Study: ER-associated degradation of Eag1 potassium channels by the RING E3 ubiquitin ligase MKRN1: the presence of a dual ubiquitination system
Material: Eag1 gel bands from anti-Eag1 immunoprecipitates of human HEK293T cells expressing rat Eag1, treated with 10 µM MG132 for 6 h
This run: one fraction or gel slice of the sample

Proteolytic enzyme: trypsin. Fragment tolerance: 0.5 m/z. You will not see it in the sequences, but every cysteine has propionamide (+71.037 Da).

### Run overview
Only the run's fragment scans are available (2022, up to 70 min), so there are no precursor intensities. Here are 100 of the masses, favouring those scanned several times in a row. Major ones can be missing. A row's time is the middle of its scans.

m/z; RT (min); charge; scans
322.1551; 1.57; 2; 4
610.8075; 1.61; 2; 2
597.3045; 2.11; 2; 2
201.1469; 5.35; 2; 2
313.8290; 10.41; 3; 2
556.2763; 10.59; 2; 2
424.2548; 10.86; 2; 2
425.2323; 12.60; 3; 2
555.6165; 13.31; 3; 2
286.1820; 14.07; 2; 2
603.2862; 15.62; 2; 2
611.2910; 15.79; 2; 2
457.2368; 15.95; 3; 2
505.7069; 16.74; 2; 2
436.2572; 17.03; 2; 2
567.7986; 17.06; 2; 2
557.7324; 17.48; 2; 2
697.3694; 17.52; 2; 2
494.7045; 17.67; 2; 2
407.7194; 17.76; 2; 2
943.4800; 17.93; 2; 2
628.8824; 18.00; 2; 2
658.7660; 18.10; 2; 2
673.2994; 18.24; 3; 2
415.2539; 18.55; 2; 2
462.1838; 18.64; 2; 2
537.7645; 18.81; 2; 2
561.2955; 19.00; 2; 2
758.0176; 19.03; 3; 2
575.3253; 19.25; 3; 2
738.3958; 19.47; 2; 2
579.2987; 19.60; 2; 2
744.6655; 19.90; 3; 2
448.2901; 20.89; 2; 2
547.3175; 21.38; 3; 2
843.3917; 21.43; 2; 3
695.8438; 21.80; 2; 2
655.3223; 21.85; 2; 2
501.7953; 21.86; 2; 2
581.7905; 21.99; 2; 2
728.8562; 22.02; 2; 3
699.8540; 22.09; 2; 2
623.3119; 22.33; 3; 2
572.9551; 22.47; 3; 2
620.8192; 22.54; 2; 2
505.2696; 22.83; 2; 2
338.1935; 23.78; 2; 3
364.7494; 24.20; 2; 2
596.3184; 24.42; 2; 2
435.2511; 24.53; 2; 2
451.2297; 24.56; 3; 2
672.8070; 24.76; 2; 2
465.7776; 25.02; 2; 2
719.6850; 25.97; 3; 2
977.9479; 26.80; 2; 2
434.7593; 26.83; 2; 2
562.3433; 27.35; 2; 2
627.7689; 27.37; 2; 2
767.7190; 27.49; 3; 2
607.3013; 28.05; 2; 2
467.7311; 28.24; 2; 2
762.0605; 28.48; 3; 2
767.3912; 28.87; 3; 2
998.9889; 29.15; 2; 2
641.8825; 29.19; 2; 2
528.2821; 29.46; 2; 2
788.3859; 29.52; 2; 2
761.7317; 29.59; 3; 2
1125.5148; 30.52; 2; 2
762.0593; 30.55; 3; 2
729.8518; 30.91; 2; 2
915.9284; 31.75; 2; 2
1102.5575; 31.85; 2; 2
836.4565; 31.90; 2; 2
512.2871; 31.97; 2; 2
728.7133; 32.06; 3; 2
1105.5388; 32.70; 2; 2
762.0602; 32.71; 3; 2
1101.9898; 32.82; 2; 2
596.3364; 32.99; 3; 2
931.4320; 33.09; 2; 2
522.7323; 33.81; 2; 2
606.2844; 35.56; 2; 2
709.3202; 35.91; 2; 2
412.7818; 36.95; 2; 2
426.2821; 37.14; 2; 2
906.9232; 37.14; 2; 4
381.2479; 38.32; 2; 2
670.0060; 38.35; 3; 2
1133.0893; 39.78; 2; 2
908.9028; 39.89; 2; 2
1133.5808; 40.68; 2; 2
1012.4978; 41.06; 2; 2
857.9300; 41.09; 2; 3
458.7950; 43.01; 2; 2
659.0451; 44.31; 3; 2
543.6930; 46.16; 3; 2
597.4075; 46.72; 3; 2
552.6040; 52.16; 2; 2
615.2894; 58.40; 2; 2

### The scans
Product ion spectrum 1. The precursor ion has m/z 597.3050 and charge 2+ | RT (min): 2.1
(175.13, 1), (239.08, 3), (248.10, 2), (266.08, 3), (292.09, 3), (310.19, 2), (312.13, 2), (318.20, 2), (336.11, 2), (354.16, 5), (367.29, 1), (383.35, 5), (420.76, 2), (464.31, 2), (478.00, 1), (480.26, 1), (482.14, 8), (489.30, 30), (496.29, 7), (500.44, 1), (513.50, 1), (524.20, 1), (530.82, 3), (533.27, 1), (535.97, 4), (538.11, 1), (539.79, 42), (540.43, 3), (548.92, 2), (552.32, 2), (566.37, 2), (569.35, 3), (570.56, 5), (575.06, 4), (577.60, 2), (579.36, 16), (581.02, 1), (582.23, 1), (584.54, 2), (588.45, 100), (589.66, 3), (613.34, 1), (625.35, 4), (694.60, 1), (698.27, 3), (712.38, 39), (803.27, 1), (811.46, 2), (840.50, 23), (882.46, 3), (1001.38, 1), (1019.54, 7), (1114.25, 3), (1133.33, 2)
Best hit: DTHKSEIAHR, near certain, 99%
Interpreted peaks: y1 (175.13), y2 (312.13), y3 (383.35), y4 (496.29), y5 (625.35), y6 (712.38), y7 (840.50), y7++ (420.76), y8++ (489.30), y9++ (539.79), b3 (354.16), b4 (482.14), b5 (569.35), b6 (698.27), b7 (811.46), b8 (882.46), b9 (1019.54), y9-H2O++ (530.82), b3-H2O (336.11), p-H2O++ (588.45)

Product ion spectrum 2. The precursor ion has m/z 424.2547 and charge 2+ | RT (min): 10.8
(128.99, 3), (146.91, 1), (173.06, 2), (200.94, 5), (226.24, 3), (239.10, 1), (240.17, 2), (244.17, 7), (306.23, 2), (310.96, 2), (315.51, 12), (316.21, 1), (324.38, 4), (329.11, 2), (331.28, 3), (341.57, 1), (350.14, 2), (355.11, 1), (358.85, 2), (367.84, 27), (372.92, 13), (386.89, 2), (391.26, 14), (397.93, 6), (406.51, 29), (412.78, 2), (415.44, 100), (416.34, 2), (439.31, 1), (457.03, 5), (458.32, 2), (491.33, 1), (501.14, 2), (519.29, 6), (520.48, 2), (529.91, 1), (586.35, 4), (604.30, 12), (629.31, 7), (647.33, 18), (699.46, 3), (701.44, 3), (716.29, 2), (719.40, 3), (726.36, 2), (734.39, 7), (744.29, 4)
Best hit: LSQKFPK, near certain, 99%
Interpreted peaks: y2 (244.17), y3 (391.26), y4 (519.29), y5 (647.33), y6 (734.39), y6++ (367.84), b2 (200.94), b5 (604.30), b6 (701.44), y1-H2O (128.99), y5-H2O (629.31), y6-H2O (716.29), b5-H2O (586.35), a2 (173.06), p-H2O++ (415.44), y4 isotope (520.48)

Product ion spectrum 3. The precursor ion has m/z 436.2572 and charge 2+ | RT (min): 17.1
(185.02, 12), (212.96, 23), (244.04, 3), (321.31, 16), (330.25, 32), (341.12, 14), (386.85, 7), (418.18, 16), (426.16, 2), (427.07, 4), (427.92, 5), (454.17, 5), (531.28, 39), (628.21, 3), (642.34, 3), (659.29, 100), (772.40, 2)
Best hit: VLQICPK, near certain, 99%
Interpreted peaks: y2 (244.04), y3 (418.18), y4 (531.28), y5 (659.29), y5++ (330.25), y6 (772.40), y6++ (386.85), b2 (212.96), b3 (341.12), b4 (454.17), b5 (628.21), y5-NH3 (642.34), a2 (185.02), a4 (426.16), p-H2O++ (427.07)

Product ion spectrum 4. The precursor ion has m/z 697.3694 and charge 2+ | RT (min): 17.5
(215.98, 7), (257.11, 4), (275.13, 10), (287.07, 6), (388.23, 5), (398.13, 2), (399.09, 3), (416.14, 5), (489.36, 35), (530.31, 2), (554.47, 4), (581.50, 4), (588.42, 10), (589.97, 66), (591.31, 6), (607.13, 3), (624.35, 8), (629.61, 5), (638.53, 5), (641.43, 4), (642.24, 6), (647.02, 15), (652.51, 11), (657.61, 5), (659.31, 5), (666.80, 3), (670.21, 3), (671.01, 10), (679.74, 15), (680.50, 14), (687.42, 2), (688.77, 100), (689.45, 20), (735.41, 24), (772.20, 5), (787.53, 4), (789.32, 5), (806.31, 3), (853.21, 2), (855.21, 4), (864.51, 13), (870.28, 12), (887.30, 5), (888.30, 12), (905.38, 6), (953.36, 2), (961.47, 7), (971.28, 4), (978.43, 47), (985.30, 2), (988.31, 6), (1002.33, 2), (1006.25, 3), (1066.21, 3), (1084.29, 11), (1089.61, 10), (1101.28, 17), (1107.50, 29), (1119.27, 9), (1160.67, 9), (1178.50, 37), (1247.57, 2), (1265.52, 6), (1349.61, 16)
Best hit: TNAENEFVTIKK, near certain, 99%
Interpreted peaks: y2 (275.13), y3 (388.23), y4 (489.36), y5 (588.42), y6 (735.41), y7 (864.51), y8 (978.43), y9 (1107.50), y9++ (554.47), y10 (1178.50), y10++ (589.97), y11++ (647.02), b2 (215.98), b3 (287.07), b4 (416.14), b5 (530.31), b6 (659.31), b7 (806.31), b8 (905.38), b9 (1006.25), b10 (1119.27), b11 (1247.57), y2-H2O (257.11), y8-NH3 (961.47), y9-H2O (1089.61), y10-H2O (1160.67), b4-H2O (398.13), b4-NH3 (399.09), b6-NH3 (642.24), b7-NH3 (789.32), b8-H2O (887.30), b8-NH3 (888.30), b9-H2O (988.31), b10-H2O (1101.28), p-H2O++ (688.77)

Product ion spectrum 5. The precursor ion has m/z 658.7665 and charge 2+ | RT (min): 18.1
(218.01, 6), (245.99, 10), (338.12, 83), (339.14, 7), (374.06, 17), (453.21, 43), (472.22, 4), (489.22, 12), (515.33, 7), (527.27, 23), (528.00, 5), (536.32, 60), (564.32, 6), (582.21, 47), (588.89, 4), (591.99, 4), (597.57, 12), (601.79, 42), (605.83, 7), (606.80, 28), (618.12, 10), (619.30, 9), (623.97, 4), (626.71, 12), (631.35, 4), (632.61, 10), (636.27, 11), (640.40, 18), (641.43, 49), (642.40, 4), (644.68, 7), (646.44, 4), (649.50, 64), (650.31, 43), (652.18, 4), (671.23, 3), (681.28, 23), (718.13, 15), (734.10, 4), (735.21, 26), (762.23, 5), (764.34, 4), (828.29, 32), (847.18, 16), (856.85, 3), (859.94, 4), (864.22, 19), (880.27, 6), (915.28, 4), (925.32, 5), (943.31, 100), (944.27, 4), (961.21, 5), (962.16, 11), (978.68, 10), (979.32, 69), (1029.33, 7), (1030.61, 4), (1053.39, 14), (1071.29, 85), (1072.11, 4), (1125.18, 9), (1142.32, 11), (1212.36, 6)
Best hit: NMQDM[Oxidation]VEDYR, near certain, 99%
Interpreted peaks: y2 (338.12), y3 (453.21), y4 (582.21), y5 (681.28), y6 (828.29), y7 (943.31), y8 (1071.29), y8++ (536.32), y9++ (601.79), b2 (245.99), b3 (374.06), b4 (489.22), b5 (636.27), b6 (735.21), b7 (864.22), b8 (979.32), b9 (1142.32), y4-H2O (564.32), y7-H2O (925.32), y8-H2O (1053.39), y8-H2O++ (527.27), b5-H2O (618.12), b6-NH3 (718.13), b7-NH3 (847.18), b8-H2O (961.21), a2 (218.01), p-H2O++ (649.50), y7 isotope (944.27), y8 isotope (1072.11)

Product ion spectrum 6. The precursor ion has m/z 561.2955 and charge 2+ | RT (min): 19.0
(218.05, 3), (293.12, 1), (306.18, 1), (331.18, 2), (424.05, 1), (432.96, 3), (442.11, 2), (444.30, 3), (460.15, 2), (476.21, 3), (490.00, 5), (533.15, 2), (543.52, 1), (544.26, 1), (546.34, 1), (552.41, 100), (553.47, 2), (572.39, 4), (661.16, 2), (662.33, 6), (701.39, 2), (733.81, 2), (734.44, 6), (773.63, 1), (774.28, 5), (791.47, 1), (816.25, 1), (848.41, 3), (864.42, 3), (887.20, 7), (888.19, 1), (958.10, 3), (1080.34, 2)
Best hit: QEYEQLIAK, near certain, 99%
Interpreted peaks: y2 (218.05), y3 (331.18), y4 (444.30), y5 (572.39), y6 (701.39), y7 (864.42), y7++ (432.96), b4-NH3 (533.15), b6-NH3 (774.28), p-H2O++ (552.41)

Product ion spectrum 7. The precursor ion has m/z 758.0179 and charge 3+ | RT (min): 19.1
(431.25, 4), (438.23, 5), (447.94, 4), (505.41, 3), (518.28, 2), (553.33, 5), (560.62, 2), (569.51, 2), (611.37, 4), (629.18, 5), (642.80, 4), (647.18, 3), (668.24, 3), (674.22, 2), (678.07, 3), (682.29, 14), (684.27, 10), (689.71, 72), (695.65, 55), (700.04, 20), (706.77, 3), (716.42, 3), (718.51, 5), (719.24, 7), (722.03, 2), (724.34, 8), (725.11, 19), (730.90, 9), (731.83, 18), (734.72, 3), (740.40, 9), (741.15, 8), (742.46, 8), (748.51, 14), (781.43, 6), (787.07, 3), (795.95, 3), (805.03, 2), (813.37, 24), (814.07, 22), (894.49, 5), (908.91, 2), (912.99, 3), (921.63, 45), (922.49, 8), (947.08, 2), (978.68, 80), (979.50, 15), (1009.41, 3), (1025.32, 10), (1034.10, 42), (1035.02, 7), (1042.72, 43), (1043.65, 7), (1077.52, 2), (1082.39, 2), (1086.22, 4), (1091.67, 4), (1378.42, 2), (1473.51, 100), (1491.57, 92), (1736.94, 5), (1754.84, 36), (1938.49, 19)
Best hit: TSQNSELNNM[Oxidation]QDLVEDYKK, near certain, 99%
Interpreted peaks: y3 (438.23), y4 (553.33), y5 (682.29), y6 (781.43), y7 (894.49), y7++ (447.94), y8 (1009.41), y8++ (505.41), y9++ (569.51), y10++ (642.80), y11++ (700.04), y13++ (813.37), y14 (1754.84), y15++ (921.63), y16++ (978.68), y17++ (1042.72), y17+++ (695.65), y18++ (1086.22), y18+++ (724.34), b4 (431.25), b5 (518.28), b6 (647.18), b12 (1378.42), b12++ (689.71), b13 (1491.57), b14++ (795.95), b6-H2O (629.18), b7-H2O (742.46), b13-H2O (1473.51), b16-H2O++ (908.91)

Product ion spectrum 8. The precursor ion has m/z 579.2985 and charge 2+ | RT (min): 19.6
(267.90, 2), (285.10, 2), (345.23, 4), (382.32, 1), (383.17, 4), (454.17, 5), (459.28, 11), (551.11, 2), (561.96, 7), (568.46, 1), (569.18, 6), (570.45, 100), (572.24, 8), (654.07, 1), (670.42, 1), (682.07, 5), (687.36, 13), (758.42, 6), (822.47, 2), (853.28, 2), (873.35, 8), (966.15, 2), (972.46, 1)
Best hit: QGVDADINGLR, near certain, 99%
Interpreted peaks: y3 (345.23), y4 (459.28), y5 (572.24), y6 (687.36), y7 (758.42), y8 (873.35), b3 (285.10), b4-NH3 (383.17), b5-NH3 (454.17), b6-NH3 (569.18), p-H2O++ (570.45)

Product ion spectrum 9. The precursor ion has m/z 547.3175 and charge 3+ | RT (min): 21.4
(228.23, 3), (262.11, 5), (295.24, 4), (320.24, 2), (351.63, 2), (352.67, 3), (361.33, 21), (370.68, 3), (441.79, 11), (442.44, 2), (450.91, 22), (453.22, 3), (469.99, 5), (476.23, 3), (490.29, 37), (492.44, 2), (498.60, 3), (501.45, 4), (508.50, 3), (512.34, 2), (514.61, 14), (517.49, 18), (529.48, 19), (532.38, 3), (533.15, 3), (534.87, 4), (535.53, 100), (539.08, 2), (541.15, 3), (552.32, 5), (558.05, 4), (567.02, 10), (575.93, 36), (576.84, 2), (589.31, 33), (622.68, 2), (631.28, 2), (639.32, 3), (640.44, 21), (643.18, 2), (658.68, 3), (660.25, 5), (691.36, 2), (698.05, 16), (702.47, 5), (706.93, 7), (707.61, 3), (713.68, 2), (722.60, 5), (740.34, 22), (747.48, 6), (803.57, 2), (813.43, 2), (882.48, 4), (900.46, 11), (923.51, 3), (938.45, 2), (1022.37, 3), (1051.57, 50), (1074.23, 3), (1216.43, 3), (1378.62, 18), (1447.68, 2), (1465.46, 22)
Best hit: KVPQVSTPTLVEVSR, near certain, 99%
Interpreted peaks: y2 (262.11), y3 (361.33), y4 (490.29), y5 (589.31), y5++ (295.24), y6 (702.47), y7 (803.57), y8 (900.46), y8++ (450.91), y9++ (501.45), y13++ (706.93), b2 (228.23), b4 (453.22), b5 (552.32), b6 (639.32), b6++ (320.24), b7 (740.34), b7++ (370.68), b9 (938.45), b9++ (469.99), b10 (1051.57), b11++ (575.93), b12++ (640.44), b13 (1378.62), y8-H2O (882.48), y8-H2O++ (441.79), y13-H2O++ (698.05), y14-H2O++ (747.48), b10-H2O++ (517.49), b11-H2O++ (567.02)

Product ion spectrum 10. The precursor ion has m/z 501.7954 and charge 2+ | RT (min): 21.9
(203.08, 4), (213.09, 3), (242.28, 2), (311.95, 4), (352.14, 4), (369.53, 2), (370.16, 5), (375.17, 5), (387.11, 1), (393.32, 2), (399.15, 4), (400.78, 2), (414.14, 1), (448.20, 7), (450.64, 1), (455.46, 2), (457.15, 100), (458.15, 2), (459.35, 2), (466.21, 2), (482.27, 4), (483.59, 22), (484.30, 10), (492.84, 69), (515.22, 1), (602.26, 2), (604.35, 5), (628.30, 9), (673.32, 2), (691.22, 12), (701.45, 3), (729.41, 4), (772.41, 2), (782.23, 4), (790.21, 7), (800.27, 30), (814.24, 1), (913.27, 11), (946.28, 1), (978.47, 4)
Best hit: LVVSTQTALA, near certain, 99%
Interpreted peaks: y2 (203.08), y4 (375.17), y6 (604.35), y7 (691.22), y8 (790.21), b2 (213.09), b3 (311.95), b4 (399.15), b6 (628.30), b7 (729.41), b8 (800.27), b9 (913.27), y7-H2O (673.32), b5-H2O (482.27), b8-H2O (782.23), p-H2O++ (492.84)

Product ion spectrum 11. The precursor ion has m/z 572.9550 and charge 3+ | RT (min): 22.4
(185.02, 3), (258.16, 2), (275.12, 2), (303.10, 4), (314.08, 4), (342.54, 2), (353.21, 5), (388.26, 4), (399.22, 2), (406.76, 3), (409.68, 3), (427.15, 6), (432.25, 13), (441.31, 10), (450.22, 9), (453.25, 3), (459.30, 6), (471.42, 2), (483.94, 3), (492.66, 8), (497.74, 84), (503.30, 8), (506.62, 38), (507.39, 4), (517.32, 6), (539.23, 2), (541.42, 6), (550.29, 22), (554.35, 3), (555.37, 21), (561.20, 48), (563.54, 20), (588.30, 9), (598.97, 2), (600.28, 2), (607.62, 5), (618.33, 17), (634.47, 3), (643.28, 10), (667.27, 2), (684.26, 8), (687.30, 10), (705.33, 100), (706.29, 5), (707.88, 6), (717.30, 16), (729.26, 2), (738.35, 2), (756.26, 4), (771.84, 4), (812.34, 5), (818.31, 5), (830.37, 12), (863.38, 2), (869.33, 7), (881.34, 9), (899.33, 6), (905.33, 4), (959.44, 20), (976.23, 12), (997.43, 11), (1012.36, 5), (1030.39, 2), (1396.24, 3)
Best hit: QISNLQQSISDAEQR, near certain, 99%
Interpreted peaks: y2 (303.10), y3 (432.25), y4 (503.30), y5 (618.33), y6 (705.33), y6++ (353.21), y7 (818.31), y7++ (409.68), y8 (905.33), y8++ (453.25), y9++ (517.32), y13++ (738.35), b6 (684.26), b7 (812.34), b7++ (406.76), b8 (899.33), b8++ (450.22), b9++ (506.62), b10++ (550.29), b12++ (643.28), b13++ (707.88), b14++ (771.84), y5-H2O (600.28), y6-H2O (687.30), b5-NH3 (539.23), b6-NH3 (667.27), b8-H2O++ (441.31), b9-H2O++ (497.74), b10-H2O++ (541.42), b11-H2O++ (598.97), b12-H2O++ (634.47), y6 isotope (706.29)

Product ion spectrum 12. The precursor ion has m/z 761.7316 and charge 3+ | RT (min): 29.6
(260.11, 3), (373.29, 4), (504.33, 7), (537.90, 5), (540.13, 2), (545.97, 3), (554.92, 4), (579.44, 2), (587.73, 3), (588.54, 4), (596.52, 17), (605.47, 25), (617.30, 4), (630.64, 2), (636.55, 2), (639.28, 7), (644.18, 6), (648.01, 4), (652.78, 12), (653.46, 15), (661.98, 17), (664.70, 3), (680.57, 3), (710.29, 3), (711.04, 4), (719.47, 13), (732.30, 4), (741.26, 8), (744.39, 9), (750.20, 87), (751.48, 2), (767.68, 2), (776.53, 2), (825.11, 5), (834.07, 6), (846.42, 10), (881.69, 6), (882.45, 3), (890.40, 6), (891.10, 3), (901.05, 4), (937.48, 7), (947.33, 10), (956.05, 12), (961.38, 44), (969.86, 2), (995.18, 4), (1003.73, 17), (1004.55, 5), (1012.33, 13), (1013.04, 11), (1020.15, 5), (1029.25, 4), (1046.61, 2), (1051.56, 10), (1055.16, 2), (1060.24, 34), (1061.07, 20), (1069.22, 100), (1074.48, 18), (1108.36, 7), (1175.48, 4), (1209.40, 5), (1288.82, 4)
Best hit: IITHPNFNGNTLDNDIMLIK, near certain, 99%
Interpreted peaks: y2 (260.11), y3 (373.29), y4 (504.33), y5 (617.30), y6 (732.30), y7 (846.42), y8 (961.38), y9 (1074.48), y9++ (537.90), y10 (1175.48), y10++ (588.54), y18++ (1029.25), b8 (937.48), b10 (1108.36), b10++ (554.92), b11 (1209.40), b11++ (605.47), b12++ (661.98), b13++ (719.47), b14++ (776.53), b15++ (834.07), b16++ (890.40), b17++ (956.05), b18++ (1012.33), b19++ (1069.22), b11-H2O++ (596.52), b19-H2O++ (1060.24), y17+++ or b12-H2O++ (652.78), b17-NH3++ or b17-H2O++ (947.33)

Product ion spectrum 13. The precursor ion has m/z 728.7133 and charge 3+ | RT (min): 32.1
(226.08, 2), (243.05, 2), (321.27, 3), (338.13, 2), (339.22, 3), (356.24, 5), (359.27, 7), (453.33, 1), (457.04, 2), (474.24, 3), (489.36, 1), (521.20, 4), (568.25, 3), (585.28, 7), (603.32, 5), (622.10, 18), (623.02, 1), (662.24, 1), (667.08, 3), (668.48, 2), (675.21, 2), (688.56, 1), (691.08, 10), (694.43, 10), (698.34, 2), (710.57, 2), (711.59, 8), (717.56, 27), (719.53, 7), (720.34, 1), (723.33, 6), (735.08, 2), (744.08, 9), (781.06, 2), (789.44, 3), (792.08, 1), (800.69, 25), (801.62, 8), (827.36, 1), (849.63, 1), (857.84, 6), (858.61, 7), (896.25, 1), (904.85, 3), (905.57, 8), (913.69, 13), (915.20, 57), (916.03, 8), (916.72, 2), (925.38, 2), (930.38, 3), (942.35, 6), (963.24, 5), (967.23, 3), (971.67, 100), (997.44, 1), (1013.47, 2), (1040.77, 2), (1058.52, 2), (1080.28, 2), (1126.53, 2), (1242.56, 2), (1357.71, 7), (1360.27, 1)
Best hit: NKLNDLEDALQQAKEDLAR, near certain, 99%
Interpreted peaks: y3 (359.27), y4 (474.24), y5 (603.32), y8 (930.38), y9 (1058.52), y11++ (622.10), y12 (1357.71), y13++ (744.08), y14++ (800.69), y16++ (915.20), y17++ (971.67), y18+++ (691.08), b2 (243.05), b3 (356.24), b6 (698.34), b8 (942.35), b9 (1013.47), b10 (1126.53), b16++ (913.69), b3-H2O (338.13), b3-NH3 (339.22), b5-NH3 (568.25), b8-NH3 (925.38)

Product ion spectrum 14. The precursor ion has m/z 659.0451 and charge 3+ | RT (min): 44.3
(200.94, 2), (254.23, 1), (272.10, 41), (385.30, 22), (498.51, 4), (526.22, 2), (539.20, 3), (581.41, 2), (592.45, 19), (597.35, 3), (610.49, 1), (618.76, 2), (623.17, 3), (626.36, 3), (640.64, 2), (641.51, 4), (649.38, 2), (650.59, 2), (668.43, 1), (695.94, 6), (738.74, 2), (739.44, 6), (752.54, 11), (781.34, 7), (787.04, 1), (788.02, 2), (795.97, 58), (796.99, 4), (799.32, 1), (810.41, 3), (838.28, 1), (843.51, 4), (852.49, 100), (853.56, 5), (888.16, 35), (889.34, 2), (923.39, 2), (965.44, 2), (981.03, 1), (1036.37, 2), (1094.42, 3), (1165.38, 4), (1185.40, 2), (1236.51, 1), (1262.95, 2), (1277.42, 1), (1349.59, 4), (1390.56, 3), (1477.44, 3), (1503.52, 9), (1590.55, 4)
Best hit: IGIPDATGRLEILQIHTK, likely, 65%
Interpreted peaks: y3 (385.30), y5 (626.36), y7 (852.49), y9 (1094.42), b12++ (618.76), b13 (1349.59), b15++ (795.97), y12-H2O++ (695.94), y7 isotope (853.56)

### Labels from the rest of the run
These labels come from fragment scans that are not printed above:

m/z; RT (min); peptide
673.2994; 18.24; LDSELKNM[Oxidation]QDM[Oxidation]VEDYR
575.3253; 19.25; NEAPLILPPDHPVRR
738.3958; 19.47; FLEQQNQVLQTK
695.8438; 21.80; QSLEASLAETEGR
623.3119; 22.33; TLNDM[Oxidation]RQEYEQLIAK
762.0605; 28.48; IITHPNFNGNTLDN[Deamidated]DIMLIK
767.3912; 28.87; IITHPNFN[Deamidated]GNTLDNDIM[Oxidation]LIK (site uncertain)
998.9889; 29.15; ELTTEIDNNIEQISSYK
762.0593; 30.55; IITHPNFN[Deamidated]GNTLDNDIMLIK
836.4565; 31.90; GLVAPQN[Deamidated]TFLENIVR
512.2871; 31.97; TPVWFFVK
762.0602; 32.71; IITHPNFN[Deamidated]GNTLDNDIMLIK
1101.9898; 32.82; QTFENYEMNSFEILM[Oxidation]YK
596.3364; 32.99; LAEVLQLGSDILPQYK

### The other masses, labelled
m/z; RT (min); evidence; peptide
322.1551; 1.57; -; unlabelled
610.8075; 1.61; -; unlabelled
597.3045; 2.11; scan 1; DTHKSEIAHR
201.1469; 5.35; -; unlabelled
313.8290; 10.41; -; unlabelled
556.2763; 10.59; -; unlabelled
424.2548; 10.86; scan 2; LSQKFPK
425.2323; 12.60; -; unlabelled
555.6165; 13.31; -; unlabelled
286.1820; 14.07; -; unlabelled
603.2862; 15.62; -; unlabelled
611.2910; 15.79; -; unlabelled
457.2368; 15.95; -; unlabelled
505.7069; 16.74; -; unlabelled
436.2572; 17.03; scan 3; VLQICPK
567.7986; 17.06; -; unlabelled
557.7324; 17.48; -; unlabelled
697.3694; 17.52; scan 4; TNAENEFVTIKK
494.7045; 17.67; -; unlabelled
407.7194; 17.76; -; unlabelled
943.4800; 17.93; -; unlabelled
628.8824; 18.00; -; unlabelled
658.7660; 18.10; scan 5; NMQDM[Oxidation]VEDYR
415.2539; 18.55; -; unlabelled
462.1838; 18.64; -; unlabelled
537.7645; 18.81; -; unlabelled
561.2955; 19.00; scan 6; QEYEQLIAK
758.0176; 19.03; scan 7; TSQNSELNNM[Oxidation]QDLVEDYKK
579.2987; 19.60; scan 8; QGVDADINGLR
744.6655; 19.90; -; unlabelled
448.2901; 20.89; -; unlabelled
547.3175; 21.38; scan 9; KVPQVSTPTLVEVSR
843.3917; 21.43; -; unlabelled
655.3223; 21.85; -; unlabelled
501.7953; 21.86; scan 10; LVVSTQTALA
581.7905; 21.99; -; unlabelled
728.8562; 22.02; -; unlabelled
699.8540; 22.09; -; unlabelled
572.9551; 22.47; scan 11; QISNLQQSISDAEQR
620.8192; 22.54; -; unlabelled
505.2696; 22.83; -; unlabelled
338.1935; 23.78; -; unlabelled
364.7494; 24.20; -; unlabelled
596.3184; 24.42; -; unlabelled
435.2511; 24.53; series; probably an ethoxylated polymer, in a series 44.026 Da apart in neutral mass
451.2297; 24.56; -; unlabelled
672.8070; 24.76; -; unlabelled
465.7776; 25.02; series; probably an ethoxylated polymer, in a series 44.026 Da apart in neutral mass
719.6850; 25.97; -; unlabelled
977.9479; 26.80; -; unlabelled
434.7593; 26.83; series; probably an ethoxylated polymer, in a series 44.026 Da apart in neutral mass
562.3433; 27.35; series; probably an ethoxylated polymer, in a series 44.026 Da apart in neutral mass
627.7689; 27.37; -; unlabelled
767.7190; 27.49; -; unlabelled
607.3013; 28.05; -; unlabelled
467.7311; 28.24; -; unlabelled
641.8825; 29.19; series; probably an ethoxylated polymer, in a series 44.026 Da apart in neutral mass
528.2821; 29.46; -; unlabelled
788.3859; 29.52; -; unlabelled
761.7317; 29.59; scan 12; IITHPNFNGNTLDNDIMLIK
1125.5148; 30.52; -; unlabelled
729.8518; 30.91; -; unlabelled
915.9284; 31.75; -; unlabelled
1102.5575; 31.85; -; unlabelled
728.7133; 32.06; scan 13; NKLNDLEDALQQAKEDLAR
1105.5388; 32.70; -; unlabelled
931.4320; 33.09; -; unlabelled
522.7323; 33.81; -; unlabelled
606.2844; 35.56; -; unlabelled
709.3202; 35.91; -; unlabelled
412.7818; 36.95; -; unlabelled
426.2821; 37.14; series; probably an ethoxylated polymer, in a series 44.026 Da apart in neutral mass
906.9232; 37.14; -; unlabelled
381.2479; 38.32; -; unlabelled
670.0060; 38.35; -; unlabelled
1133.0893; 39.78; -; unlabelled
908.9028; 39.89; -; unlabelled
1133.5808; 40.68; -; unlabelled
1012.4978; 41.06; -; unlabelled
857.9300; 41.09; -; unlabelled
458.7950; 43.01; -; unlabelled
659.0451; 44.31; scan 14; IGIPDATGRLEILQIHTK (uncertain)
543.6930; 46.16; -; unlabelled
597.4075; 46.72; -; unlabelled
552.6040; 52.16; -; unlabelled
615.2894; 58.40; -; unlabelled